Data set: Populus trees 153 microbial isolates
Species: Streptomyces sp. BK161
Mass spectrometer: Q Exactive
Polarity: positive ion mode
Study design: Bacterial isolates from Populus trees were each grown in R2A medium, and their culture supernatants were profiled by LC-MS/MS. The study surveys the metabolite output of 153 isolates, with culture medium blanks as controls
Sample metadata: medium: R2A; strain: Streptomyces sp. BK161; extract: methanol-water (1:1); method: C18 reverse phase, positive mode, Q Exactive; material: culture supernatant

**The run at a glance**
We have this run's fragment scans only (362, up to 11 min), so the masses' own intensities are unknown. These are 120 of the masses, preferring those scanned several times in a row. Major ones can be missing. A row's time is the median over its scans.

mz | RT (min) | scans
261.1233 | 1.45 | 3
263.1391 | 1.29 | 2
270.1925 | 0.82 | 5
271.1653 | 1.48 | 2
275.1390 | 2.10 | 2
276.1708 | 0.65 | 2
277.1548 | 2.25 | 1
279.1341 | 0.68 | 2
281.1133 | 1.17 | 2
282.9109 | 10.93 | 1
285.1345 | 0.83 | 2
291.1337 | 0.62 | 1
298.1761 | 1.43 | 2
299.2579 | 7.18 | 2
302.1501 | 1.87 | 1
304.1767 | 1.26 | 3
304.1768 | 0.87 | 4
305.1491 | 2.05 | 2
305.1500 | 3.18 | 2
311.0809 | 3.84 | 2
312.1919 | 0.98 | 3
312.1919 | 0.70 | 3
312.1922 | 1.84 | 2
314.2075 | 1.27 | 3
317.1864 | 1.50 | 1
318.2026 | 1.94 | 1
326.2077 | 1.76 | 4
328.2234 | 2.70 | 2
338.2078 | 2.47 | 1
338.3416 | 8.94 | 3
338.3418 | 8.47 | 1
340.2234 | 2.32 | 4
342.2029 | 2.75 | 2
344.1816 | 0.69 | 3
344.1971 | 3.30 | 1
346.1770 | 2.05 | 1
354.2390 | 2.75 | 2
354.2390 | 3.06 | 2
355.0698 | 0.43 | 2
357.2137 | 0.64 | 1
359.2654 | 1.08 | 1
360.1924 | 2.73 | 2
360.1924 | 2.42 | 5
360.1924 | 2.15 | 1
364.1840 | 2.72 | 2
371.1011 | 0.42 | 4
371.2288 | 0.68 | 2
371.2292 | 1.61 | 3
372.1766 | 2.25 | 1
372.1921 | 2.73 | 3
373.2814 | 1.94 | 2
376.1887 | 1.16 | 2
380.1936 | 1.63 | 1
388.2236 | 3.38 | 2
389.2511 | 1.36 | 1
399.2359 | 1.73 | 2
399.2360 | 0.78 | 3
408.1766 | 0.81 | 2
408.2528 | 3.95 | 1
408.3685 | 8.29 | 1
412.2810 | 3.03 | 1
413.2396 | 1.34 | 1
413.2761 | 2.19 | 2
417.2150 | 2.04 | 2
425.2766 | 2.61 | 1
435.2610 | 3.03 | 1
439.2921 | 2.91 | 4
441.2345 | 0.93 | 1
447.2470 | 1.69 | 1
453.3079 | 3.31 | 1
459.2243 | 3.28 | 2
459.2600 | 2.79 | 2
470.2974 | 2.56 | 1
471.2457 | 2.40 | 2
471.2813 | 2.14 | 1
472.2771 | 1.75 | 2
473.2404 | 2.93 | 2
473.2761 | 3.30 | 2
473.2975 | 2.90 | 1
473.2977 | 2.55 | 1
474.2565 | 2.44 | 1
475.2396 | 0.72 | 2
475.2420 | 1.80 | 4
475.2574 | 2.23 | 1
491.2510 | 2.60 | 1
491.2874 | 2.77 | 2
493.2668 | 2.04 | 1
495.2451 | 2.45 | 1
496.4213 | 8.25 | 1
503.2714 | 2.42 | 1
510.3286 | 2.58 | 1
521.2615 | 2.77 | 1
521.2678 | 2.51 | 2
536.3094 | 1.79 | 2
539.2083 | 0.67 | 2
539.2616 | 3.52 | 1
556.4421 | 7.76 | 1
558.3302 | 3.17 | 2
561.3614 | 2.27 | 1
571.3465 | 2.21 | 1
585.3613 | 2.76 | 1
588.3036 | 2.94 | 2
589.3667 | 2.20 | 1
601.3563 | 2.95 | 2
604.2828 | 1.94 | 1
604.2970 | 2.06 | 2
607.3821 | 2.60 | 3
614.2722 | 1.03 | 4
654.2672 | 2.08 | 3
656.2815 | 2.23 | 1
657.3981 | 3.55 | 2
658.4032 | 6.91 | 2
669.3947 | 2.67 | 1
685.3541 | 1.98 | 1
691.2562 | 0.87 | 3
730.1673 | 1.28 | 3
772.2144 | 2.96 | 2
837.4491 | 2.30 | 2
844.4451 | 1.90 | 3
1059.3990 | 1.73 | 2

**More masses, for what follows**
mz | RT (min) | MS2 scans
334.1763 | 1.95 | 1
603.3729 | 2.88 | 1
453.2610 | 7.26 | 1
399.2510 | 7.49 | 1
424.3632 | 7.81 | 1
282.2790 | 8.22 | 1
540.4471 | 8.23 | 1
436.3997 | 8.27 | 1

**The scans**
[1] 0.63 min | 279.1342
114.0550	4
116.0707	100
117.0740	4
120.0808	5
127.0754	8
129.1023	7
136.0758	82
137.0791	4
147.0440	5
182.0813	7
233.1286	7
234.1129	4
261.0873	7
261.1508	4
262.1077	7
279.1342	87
Level 3: C14H18N2O4 | [M+H]+ | tyrosyl-proline or isomer | NC(Cc1ccc(O)cc1)C(=O)N1CCCC1C(=O)O. Belongs to Organic acids and derivatives / Carboxylic acids and derivatives.
Assigned peaks: m/z 279.1342 C14H19N2O4+ precursor; m/z 262.1077 C14H16NO4+ (loss of NH3); m/z 234.1129 C13H16NO3+ (loss of CH3NO); m/z 147.0440 C9H7O2+; m/z 136.0758 C8H10NO+; m/z 120.0808 C8H10N+; m/z 116.0707 C5H10NO2+; m/z 114.0550 C5H8NO2+

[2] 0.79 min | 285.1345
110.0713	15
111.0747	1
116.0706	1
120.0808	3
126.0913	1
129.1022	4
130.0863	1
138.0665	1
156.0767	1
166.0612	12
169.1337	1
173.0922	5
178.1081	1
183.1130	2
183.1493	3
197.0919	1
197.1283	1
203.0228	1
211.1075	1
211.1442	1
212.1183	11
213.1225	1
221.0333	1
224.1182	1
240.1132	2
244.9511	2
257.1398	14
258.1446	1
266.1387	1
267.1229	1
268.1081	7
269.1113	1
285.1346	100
[M+H]+ of C15H16N4O2; a weak lead is CYCLO(-HIS-PHE), O=C1NC(Cc2cnc[nH]2)C(=O)NC1Cc1ccccc1 or something close to it. Confidence 0.64. Class: Carboxylic acids and derivatives.
Assigned peaks: m/z 285.1346 C15H17N4O2+ precursor; m/z 268.1081 C15H14N3O2+ (loss of NH3); m/z 257.1398 C14H17N4O+ (loss of CO); m/z 240.1132 C14H14N3O+ (loss of CH3NO); m/z 212.1183 C13H14N3+ (loss of C2H3NO2); m/z 166.0612 C7H8N3O2+; m/z 156.0767 C6H10N3O2+; m/z 138.0665 C6H8N3O+; m/z 120.0808 C8H10N+; m/z 110.0713 C5H8N3+

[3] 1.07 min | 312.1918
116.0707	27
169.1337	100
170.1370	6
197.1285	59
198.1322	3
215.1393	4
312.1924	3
[M+H]+ of C15H25N3O4; a weak lead is Pro-Val-Pro, CC(C)C(NC(=O)C1CCCN1)C(=O)N1CCCC1C(=O)O or something close to it. Confidence 0.52. Class: Carboxylic acids and derivatives.
Chance of each structure for C15H25N3O4 [M+H]+: Pro-Val-Pro, CC(C)C(NC(=O)C1CCCN1)C(=O)N1CCCC1C(=O)O (42%); Val-pro-pro, CC(C)C(N)C(=O)N1CCCC1C(=O)N1CCCC1C(=O)O (11%); none of these (47%)
Assigned peaks: m/z 312.1924 C15H26N3O4+ precursor; m/z 215.1393 C10H19N2O3+ (loss of C5H7NO); m/z 197.1285 C10H17N2O2+; m/z 169.1337 C9H17N2O+; m/z 116.0707 C5H10NO2+

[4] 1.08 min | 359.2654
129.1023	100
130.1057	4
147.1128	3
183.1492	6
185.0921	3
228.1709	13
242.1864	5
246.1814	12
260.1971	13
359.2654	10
[M+H]+ of C17H34N4O4; a weak lead is Ile-Lys-Val, CCC(C)C(N)C(=O)NC(CCCCN)C(=O)NC(C(=O)O)C(C)C or something close to it. Confidence 0.51. Class: Polypeptides.
Assigned peaks: m/z 359.2654 C17H35N4O4+ precursor; m/z 260.1971 C12H26N3O3+ (loss of C5H9NO); m/z 246.1814 C11H24N3O3+; m/z 242.1864 C12H24N3O2+; m/z 228.1709 C11H22N3O2+; m/z 183.1492 C10H19N2O+

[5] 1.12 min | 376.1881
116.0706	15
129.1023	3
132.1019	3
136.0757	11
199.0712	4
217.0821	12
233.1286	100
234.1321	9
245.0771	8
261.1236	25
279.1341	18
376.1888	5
[M+H]+ of C19H25N3O5; probably Pro-Tyr-Pro, O=C(NC(Cc1ccc(O)cc1)C(=O)N1CCCC1C(=O)O)C1CCCN1 or a near isomer. Confidence 0.72.
Assigned peaks: m/z 376.1888 C19H26N3O5+ precursor; m/z 279.1341 C14H19N2O4+ (loss of C5H7NO); m/z 261.1236 C14H17N2O3+; m/z 233.1286 C13H17N2O2+; m/z 217.0821 C8H13N2O5+; m/z 136.0757 C8H10NO+; m/z 116.0706 C5H10NO2+

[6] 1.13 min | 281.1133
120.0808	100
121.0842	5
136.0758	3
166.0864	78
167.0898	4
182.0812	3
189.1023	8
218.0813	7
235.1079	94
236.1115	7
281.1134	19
C13H16N2O5, [M+H]+: Asp-Phe or an isomer (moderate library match). NC(CC(=O)O)C(O)=NC(Cc1ccccc1)C(=O)O. (Organic acids and derivatives > Carboxylic acids and derivatives).
Assigned peaks: m/z 281.1134 C13H17N2O5+ precursor; m/z 235.1079 C12H15N2O3+ (loss of CH2O2); m/z 166.0864 C9H12NO2+; m/z 120.0808 C8H10N+

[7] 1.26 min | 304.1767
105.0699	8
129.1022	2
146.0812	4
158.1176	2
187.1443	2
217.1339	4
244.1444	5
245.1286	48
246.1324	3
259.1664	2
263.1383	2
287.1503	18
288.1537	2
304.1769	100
[M+H]+ of C15H21N5O2; a weak lead is N=C(N)NCCCC1NC(=O)C(Cc2ccccc2)NC1=O or something close to it. Confidence 0.64. Class: Carboxylic acids and derivatives.
Assigned peaks: m/z 304.1769 C15H22N5O2+ precursor; m/z 287.1503 C15H19N4O2+ (loss of NH3); m/z 245.1286 C14H17N2O2+ (loss of CH5N3); m/z 244.1444 C14H18N3O+ (loss of CH4N2O); m/z 217.1339 C13H17N2O+ (loss of C2H5N3O); m/z 105.0699 C8H9+

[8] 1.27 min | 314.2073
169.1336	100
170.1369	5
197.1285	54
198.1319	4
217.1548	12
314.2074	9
[M+H]+ of C15H27N3O4; probably Pro-Val-Val, CC(C)C(NC(=O)C(NC(=O)C1CCCN1)C(C)C)C(=O)O or a near isomer. Confidence 0.79. Class: Polypeptides.
Assigned peaks: m/z 314.2074 C15H28N3O4+ precursor; m/z 217.1548 C10H21N2O3+ (loss of C5H7NO); m/z 197.1285 C10H17N2O2+; m/z 169.1336 C9H17N2O+

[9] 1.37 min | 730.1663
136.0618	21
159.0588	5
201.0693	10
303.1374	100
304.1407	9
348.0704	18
Likely 3'-dephospho-acetyl-coenzyme A, CC(=O)SCCNC(=O)CCNC(=O)C(O)C(C)(C)COP(=O)(O)OP(=O)(O)OCC1OC(n2cnc3c(N)ncnc32)C(O)C1O (C23H37N7O14P2S, [M+H]+). Confidence 0.72. Class: Fatty Acyls.
Chance of each structure for C23H37N7O14P2S [M+H]+: 3'-dephospho-acetyl-coenzyme A, CC(=O)SCCNC(=O)CCNC(=O)C(O)C(C)(C)COP(=O)(O)OP(=O)(O)OCC1OC(n2cnc3c(N)ncnc32)C(O)C1O (72%); none of these (28%)
Assigned peaks: m/z 159.0588 C6H11N2OS+; m/z 136.0618 C5H6N5+ protonated adenine

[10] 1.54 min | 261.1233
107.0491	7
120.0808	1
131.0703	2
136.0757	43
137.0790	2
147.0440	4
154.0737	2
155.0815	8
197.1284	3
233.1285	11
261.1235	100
C14H16N2O3, [M+H]+: cyclo(tyrosyl-prolyl) or an isomer (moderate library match). O=C1C(Cc2ccc(O)cc2)N=C(O)C2CCCN12. Compound class: Organic acids and derivatives / Carboxylic acids and derivatives.
Assigned peaks: m/z 261.1235 C14H17N2O3+ precursor; m/z 233.1285 C13H17N2O2+ (loss of CO); m/z 155.0815 C7H11N2O2+; m/z 147.0440 C9H7O2+; m/z 136.0757 C8H10NO+; m/z 107.0491 C7H7O+

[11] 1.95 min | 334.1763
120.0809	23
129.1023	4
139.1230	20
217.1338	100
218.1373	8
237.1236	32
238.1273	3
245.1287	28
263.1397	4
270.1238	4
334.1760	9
[M+H]+ of C17H23N3O4; a weak lead is Pro-Phe-Ala, CC(NC(=O)C(Cc1ccccc1)NC(=O)C1CCCN1)C(=O)O or something close to it. Confidence 0.52. Class: Polypeptides.
Chance of each structure for C17H23N3O4 [M+H]+: Pro-Phe-Ala, CC(NC(=O)C(Cc1ccccc1)NC(=O)C1CCCN1)C(=O)O (38%); none of these (62%)
Assigned peaks: m/z 334.1760 C17H24N3O4+ precursor; m/z 270.1238 C15H16N3O2+; m/z 245.1287 C14H17N2O2+ (loss of C3H7NO2); m/z 237.1236 C12H17N2O3+ (loss of C5H7NO); m/z 217.1338 C13H17N2O+; m/z 139.1230 C8H15N2+; m/z 120.0809 C8H10N+

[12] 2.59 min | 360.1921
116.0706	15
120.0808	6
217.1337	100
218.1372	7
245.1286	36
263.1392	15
[M+H]+ of C19H25N3O4; probably Pro-Phe-Pro, O=C(NC(Cc1ccccc1)C(=O)N1CCCC1C(=O)O)C1CCCN1 or a near isomer. Confidence 0.73. Class: Polypeptides.
Assigned peaks: m/z 263.1392 C14H19N2O3+ (loss of C5H7NO); m/z 245.1286 C14H17N2O2+; m/z 217.1337 C13H17N2O+; m/z 120.0808 C8H10N+; m/z 116.0706 C5H10NO2+

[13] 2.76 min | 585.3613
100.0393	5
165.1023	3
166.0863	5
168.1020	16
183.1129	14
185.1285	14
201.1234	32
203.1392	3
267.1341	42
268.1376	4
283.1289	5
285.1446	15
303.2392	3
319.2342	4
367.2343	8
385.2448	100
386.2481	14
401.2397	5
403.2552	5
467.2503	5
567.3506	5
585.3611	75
Level 2: dehydroxynocardamine | C27H48N6O8 | [M+H]+ | O=C1CCC(=O)NCCCCCN(O)C(=O)CCC(=O)NCCCCCN(O)C(=O)CCC(=O)NCCCCCN1. (Phenylpropanoids and polyketides / Macrolactams).
Assigned peaks: m/z 585.3611 C27H49N6O8+ precursor; m/z 467.2503 C22H35N4O7+; m/z 403.2552 C18H35N4O6+; m/z 401.2397 C18H33N4O6+; m/z 385.2448 C18H33N4O5+; m/z 367.2343 C18H31N4O4+; m/z 319.2342 C14H31N4O4+; m/z 303.2392 C14H31N4O3+; m/z 285.1446 C13H21N2O5+; m/z 283.1289 C13H19N2O5+; m/z 267.1341 C13H19N2O4+; m/z 203.1392 C9H19N2O3+; m/z 201.1234 C9H17N2O3+; m/z 185.1285 C9H17N2O2+; m/z 183.1129 C9H15N2O2+; m/z 168.1020 C9H14NO2+; m/z 166.0863 C9H12NO2+; m/z 165.1023 C9H13N2O+; m/z 100.0393 C4H6NO2+

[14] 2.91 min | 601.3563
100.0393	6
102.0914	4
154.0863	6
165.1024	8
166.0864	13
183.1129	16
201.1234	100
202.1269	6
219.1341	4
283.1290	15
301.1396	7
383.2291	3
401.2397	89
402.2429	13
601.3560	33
Level 2: deferrioxamine E | C27H48N6O9 | [M+H]+ | O=C1CCC(=O)N(O)CCCCCNC(=O)CCC(=O)N(O)CCCCCNC(=O)CCC(=O)N(O)CCCCCN1. (Phenylpropanoids and polyketides / Macrolactams).
Assigned peaks: m/z 601.3560 C27H49N6O9+ precursor; m/z 401.2397 C18H33N4O6+; m/z 301.1396 C13H21N2O6+; m/z 283.1290 C13H19N2O5+; m/z 219.1341 C9H19N2O4+; m/z 201.1234 C9H17N2O3+; m/z 183.1129 C9H15N2O2+; m/z 166.0864 C9H12NO2+; m/z 165.1024 C9H13N2O+; m/z 154.0863 C8H12NO2+; m/z 102.0914 C5H12NO+; m/z 100.0393 C4H6NO2+

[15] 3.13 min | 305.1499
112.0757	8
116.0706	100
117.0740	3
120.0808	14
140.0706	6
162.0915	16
[M+H]+ of C16H20N2O4; probably CC(=O)NC(Cc1ccccc1)C(=O)N1CCCC1C(=O)O or a near isomer. Confidence 0.73. Class: Carboxylic acids and derivatives.
Assigned peaks: m/z 162.0915 C10H12NO+; m/z 140.0706 C7H10NO2+; m/z 120.0808 C8H10N+; m/z 116.0706 C5H10NO2+; m/z 112.0757 C6H10NO+

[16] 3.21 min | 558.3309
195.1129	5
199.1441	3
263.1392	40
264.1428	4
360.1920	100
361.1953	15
[M+H]+ of C29H43N5O6; probably CC(C)C(N)C(=O)NC(C(=O)N1CCCC1C(=O)N1CCCC1C(=O)NC(Cc1ccccc1)C(=O)O)C(C)C or a near isomer. Confidence 0.78. Class: Polypeptides.
Assigned peaks: m/z 360.1920 C19H26N3O4+; m/z 263.1392 C14H19N2O3+; m/z 195.1129 C10H15N2O2+

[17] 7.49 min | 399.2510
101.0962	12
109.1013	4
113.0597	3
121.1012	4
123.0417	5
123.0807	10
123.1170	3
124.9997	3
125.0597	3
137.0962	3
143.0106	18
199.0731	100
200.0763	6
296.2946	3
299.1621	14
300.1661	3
Tentative: Tri(butoxyethyl)phosphate (C18H39O7P, [M+H]+), CCCCOCCOP(=O)(OCCOCCCC)OCCOCCCC, or a close isomer. Compound class: Organic acids and derivatives > Organic phosphoric acids and derivatives.
Assigned peaks: m/z 299.1621 C12H28O6P+; m/z 199.0731 C6H16O5P+; m/z 143.0106 C2H8O5P+; m/z 124.9997 C2H6O4P+

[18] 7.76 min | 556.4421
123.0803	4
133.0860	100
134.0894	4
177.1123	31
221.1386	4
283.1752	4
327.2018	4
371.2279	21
[M+NH4]+ of C28H58O9; a weak lead is Octaethylene glycol monododecyl ether, CCCCCCCCCCCCOCCOCCOCCOCCOCCOCCOCCOCCO or something close to it. Confidence 0.68. Class: Organooxygen compounds.
Assigned peaks: m/z 371.2279 C16H35O9+; m/z 327.2018 C14H31O8+; m/z 177.1123 C8H17O4+; m/z 133.0860 C6H13O3+

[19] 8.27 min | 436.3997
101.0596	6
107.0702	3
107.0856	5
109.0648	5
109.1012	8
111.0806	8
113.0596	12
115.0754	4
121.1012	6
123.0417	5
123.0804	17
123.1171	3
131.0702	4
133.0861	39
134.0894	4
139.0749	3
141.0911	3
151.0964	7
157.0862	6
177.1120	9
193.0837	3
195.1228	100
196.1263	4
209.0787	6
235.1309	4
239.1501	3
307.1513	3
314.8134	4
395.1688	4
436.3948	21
[M+NH4]+ of C24H50O5; a weak lead is 2-[2-[2-(2-hexadecoxyethoxy)ethoxy]ethoxy]ethanol, CCCCCCCCCCCCCCCCOCCOCCOCCOCCO or something close to it. Confidence 0.68. Class: Organooxygen compounds.
Assigned peaks: m/z 436.3948 C24H54NO5+ precursor; m/z 195.1228 C8H19O5+; m/z 157.0862 C8H13O3+; m/z 151.0964 C6H15O4+; m/z 131.0702 C6H11O3+; m/z 123.0804 C8H11O+; m/z 121.1012 C9H13+; m/z 115.0754 C6H11O2+; m/z 113.0596 C6H9O2+; m/z 111.0806 C7H11O+; m/z 109.1012 C8H13+; m/z 109.0648 C7H9O+; m/z 107.0856 C8H11+; m/z 101.0596 C5H9O2+

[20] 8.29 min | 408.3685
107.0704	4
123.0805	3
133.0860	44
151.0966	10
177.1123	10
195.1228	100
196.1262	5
[M+NH4]+ of C22H46O5; a weak lead is 2-[2-[2-(2-tetradecoxyethoxy)ethoxy]ethoxy]ethanol, CCCCCCCCCCCCCCOCCOCCOCCOCCO or something close to it. Confidence 0.69. Class: Organooxygen compounds.
Assigned peaks: m/z 195.1228 C8H19O5+; m/z 151.0966 C6H15O4+; m/z 107.0704 C4H11O3+

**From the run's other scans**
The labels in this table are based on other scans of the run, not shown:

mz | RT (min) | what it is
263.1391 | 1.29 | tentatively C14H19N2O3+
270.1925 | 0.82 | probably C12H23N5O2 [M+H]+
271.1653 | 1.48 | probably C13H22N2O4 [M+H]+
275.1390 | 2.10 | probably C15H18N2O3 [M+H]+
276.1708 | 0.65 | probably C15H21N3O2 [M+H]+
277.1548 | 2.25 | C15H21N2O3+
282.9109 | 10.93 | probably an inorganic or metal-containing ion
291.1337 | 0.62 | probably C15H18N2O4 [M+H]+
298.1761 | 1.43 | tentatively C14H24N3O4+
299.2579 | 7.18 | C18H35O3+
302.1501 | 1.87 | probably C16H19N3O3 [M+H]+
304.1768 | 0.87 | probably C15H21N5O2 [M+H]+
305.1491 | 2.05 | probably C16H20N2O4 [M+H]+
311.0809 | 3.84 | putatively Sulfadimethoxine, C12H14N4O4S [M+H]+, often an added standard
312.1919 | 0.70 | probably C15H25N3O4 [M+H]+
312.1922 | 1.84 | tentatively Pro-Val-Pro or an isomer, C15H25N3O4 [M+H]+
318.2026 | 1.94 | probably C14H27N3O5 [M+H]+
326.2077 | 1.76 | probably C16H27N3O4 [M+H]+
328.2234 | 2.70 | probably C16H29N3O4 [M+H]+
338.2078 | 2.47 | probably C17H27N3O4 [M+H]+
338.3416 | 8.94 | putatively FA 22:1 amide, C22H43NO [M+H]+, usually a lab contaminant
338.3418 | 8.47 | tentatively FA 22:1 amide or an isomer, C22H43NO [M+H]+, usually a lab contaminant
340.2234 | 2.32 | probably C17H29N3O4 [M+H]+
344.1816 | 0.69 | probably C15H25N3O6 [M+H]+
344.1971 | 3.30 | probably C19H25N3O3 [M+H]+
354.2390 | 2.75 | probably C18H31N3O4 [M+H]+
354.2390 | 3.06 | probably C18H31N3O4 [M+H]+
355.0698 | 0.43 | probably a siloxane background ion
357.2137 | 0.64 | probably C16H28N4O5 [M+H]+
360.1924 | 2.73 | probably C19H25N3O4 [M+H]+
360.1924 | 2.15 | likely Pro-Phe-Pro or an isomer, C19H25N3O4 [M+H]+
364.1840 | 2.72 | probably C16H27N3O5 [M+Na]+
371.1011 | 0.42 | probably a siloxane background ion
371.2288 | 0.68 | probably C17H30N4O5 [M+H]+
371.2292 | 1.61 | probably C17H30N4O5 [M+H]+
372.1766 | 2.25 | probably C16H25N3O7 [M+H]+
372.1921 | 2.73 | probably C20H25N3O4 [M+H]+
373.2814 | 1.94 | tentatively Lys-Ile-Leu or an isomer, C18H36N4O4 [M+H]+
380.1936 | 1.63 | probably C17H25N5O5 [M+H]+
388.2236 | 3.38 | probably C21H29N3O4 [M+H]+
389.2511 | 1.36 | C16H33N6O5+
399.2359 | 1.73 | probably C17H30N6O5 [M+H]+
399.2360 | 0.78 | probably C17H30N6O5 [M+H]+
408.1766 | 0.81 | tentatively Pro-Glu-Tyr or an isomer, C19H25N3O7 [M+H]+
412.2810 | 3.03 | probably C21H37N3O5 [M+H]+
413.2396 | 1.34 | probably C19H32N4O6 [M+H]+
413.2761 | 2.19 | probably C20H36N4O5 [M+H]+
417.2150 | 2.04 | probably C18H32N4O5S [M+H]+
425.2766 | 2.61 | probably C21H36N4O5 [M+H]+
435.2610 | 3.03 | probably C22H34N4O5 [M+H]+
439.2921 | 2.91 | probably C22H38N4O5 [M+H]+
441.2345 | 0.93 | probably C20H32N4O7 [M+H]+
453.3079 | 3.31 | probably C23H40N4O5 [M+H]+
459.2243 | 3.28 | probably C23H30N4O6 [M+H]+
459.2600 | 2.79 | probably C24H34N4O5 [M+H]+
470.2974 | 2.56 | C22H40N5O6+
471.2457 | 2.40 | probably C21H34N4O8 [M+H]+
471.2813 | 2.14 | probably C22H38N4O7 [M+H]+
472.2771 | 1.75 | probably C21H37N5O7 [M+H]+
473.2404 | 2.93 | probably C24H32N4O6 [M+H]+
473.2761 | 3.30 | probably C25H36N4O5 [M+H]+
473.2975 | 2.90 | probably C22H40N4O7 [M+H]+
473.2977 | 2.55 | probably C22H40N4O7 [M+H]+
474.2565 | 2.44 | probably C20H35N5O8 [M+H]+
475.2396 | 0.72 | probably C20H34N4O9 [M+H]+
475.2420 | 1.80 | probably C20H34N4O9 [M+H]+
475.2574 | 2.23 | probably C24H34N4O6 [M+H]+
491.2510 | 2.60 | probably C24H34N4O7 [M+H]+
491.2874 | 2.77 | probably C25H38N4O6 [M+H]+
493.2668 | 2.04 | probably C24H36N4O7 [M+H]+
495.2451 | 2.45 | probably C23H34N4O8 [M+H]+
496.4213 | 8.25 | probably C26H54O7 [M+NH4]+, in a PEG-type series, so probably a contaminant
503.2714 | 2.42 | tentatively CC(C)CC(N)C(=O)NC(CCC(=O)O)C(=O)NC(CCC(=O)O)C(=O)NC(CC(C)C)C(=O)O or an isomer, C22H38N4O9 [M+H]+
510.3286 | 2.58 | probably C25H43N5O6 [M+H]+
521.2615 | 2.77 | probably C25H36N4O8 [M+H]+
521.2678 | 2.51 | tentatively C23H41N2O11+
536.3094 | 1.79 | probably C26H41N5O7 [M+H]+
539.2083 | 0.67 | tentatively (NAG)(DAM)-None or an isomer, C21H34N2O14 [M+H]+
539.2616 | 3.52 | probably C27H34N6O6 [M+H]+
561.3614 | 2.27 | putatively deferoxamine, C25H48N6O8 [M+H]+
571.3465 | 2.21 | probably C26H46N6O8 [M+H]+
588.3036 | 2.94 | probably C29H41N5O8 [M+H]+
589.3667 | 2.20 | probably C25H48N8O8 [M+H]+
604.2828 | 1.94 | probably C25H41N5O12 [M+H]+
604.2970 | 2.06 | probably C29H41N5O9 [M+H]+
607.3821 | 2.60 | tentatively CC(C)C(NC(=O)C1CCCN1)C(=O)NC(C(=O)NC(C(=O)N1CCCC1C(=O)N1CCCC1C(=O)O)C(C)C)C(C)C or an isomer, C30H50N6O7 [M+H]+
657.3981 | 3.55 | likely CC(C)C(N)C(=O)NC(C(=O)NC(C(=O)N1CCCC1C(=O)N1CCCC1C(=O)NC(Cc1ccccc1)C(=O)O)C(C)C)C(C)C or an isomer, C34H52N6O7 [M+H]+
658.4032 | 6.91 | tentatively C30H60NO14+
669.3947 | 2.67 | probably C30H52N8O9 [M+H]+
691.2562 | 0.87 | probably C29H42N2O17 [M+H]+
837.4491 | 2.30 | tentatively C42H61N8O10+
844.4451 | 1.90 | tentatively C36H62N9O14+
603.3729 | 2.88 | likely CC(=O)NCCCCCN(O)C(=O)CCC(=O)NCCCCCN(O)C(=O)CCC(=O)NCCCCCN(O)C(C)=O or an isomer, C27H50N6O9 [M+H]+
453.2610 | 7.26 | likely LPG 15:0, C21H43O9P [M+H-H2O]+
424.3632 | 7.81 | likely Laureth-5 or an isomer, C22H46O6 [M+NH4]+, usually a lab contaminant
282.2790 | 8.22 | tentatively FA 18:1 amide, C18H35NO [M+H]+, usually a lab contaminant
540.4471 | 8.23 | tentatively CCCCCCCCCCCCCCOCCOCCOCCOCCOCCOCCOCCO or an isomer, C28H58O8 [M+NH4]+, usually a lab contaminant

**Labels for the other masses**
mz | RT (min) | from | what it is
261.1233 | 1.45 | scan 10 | tentatively cyclo(tyrosyl-prolyl) or an isomer, C14H16N2O3 [M+H]+
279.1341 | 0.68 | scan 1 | tentatively tyrosyl-proline or an isomer, C14H18N2O4 [M+H]+
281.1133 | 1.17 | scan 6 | tentatively Asp-Phe or an isomer, C13H16N2O5 [M+H]+
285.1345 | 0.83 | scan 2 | tentatively CYCLO(-HIS-PHE) or an isomer, C15H16N4O2 [M+H]+
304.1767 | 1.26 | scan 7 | tentatively N=C(N)NCCCC1NC(=O)C(Cc2ccccc2)NC1=O or an isomer, C15H21N5O2 [M+H]+
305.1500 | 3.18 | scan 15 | likely CC(=O)NC(Cc1ccccc1)C(=O)N1CCCC1C(=O)O or an isomer, C16H20N2O4 [M+H]+
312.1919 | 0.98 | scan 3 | tentatively Pro-Val-Pro or an isomer, C15H25N3O4 [M+H]+
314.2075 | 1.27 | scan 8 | likely Pro-Val-Val or an isomer, C15H27N3O4 [M+H]+
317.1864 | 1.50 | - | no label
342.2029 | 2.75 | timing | probably [M+H]+ of the molecule that gives 364.1840 (C16H27N3O5)
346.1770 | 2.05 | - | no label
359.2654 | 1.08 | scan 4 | tentatively Ile-Lys-Val or an isomer, C17H34N4O4 [M+H]+
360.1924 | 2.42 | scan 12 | likely Pro-Phe-Pro or an isomer, C19H25N3O4 [M+H]+
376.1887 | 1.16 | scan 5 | likely Pro-Tyr-Pro or an isomer, C19H25N3O5 [M+H]+
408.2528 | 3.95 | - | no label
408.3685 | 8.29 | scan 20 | tentatively 2-[2-[2-(2-tetradecoxyethoxy)ethoxy]ethoxy]ethanol or an isomer, C22H46O5 [M+NH4]+, usually a lab contaminant
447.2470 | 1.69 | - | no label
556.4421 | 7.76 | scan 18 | tentatively Octaethylene glycol monododecyl ether or an isomer, C28H58O9 [M+NH4]+, usually a lab contaminant
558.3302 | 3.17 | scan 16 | likely CC(C)C(N)C(=O)NC(C(=O)N1CCCC1C(=O)N1CCCC1C(=O)NC(Cc1ccccc1)C(=O)O)C(C)C or an isomer, C29H43N5O6 [M+H]+
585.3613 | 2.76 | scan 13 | putatively dehydroxynocardamine, C27H48N6O8 [M+H]+
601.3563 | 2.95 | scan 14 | putatively deferrioxamine E, C27H48N6O9 [M+H]+
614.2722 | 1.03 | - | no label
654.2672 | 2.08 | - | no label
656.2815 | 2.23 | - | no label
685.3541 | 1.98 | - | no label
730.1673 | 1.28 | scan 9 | likely 3'-dephospho-acetyl-coenzyme A, C23H37N7O14P2S [M+H]+
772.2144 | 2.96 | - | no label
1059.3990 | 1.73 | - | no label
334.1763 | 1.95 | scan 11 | tentatively Pro-Phe-Ala or an isomer, C17H23N3O4 [M+H]+
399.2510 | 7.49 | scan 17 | tentatively Tri(butoxyethyl)phosphate or an isomer, C18H39O7P [M+H]+, usually a lab contaminant
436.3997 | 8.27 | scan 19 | tentatively 2-[2-[2-(2-hexadecoxyethoxy)ethoxy]ethoxy]ethanol or an isomer, C24H50O5 [M+NH4]+, usually a lab contaminant

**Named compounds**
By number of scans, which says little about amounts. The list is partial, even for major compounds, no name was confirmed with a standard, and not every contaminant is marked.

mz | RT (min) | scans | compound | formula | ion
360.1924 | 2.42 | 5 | likely Pro-Phe-Pro or an isomer | C19H25N3O4 | [M+H]+
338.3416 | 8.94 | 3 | putatively FA 22:1 amide, usually a lab contaminant | C22H43NO | [M+H]+
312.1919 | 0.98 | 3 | tentatively Pro-Val-Pro or an isomer | C15H25N3O4 | [M+H]+
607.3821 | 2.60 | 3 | tentatively CC(C)C(NC(=O)C1CCCN1)C(=O)NC(C(=O)NC(C(=O)N1CCCC1C(=O)N1CCCC1C(=O)O)C(C)C)C(C)C or an isomer | C30H50N6O7 | [M+H]+
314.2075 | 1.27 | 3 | likely Pro-Val-Val or an isomer | C15H27N3O4 | [M+H]+
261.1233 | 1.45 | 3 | tentatively cyclo(tyrosyl-prolyl) or an isomer | C14H16N2O3 | [M+H]+
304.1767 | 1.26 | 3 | tentatively N=C(N)NCCCC1NC(=O)C(Cc2ccccc2)NC1=O or an isomer | C15H21N5O2 | [M+H]+
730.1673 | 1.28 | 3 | likely 3'-dephospho-acetyl-coenzyme A | C23H37N7O14P2S | [M+H]+
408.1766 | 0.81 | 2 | tentatively Pro-Glu-Tyr or an isomer | C19H25N3O7 | [M+H]+
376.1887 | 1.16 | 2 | likely Pro-Tyr-Pro or an isomer | C19H25N3O5 | [M+H]+
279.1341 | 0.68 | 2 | tentatively tyrosyl-proline or an isomer | C14H18N2O4 | [M+H]+
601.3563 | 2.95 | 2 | putatively deferrioxamine E | C27H48N6O9 | [M+H]+
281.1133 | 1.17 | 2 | tentatively Asp-Phe or an isomer | C13H16N2O5 | [M+H]+
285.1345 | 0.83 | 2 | tentatively CYCLO(-HIS-PHE) or an isomer | C15H16N4O2 | [M+H]+
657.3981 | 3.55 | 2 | likely CC(C)C(N)C(=O)NC(C(=O)NC(C(=O)N1CCCC1C(=O)N1CCCC1C(=O)NC(Cc1ccccc1)C(=O)O)C(C)C)C(C)C or an isomer | C34H52N6O7 | [M+H]+
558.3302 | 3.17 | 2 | likely CC(C)C(N)C(=O)NC(C(=O)N1CCCC1C(=O)N1CCCC1C(=O)NC(Cc1ccccc1)C(=O)O)C(C)C or an isomer | C29H43N5O6 | [M+H]+
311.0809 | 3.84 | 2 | putatively Sulfadimethoxine, often an added standard | C12H14N4O4S | [M+H]+
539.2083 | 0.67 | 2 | tentatively (NAG)(DAM)-None or an isomer | C21H34N2O14 | [M+H]+
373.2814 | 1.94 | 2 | tentatively Lys-Ile-Leu or an isomer | C18H36N4O4 | [M+H]+
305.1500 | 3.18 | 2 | likely CC(=O)NC(Cc1ccccc1)C(=O)N1CCCC1C(=O)O or an isomer | C16H20N2O4 | [M+H]+
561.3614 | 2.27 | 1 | putatively deferoxamine | C25H48N6O8 | [M+H]+
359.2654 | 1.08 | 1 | tentatively Ile-Lys-Val or an isomer | C17H34N4O4 | [M+H]+
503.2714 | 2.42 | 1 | tentatively CC(C)CC(N)C(=O)NC(CCC(=O)O)C(=O)NC(CCC(=O)O)C(=O)NC(CC(C)C)C(=O)O or an isomer | C22H38N4O9 | [M+H]+
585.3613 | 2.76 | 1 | putatively dehydroxynocardamine | C27H48N6O8 | [M+H]+
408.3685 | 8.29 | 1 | tentatively 2-[2-[2-(2-tetradecoxyethoxy)ethoxy]ethoxy]ethanol or an isomer, usually a lab contaminant | C22H46O5 | [M+NH4]+
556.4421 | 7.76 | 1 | tentatively Octaethylene glycol monododecyl ether or an isomer, usually a lab contaminant | C28H58O9 | [M+NH4]+
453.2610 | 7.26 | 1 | likely LPG 15:0 | C21H43O9P | [M+H-H2O]+
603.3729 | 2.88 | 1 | likely CC(=O)NCCCCCN(O)C(=O)CCC(=O)NCCCCCN(O)C(=O)CCC(=O)NCCCCCN(O)C(C)=O or an isomer | C27H50N6O9 | [M+H]+
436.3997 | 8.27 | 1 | tentatively 2-[2-[2-(2-hexadecoxyethoxy)ethoxy]ethoxy]ethanol or an isomer, usually a lab contaminant | C24H50O5 | [M+NH4]+
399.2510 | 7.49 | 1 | tentatively Tri(butoxyethyl)phosphate or an isomer, usually a lab contaminant | C18H39O7P | [M+H]+
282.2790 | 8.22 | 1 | tentatively FA 18:1 amide, usually a lab contaminant | C18H35NO | [M+H]+
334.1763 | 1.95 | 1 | tentatively Pro-Phe-Ala or an isomer | C17H23N3O4 | [M+H]+
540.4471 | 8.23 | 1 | tentatively CCCCCCCCCCCCCCOCCOCCOCCOCCOCCOCCOCCO or an isomer, usually a lab contaminant | C28H58O8 | [M+NH4]+
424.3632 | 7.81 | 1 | likely Laureth-5 or an isomer, usually a lab contaminant | C22H46O6 | [M+NH4]+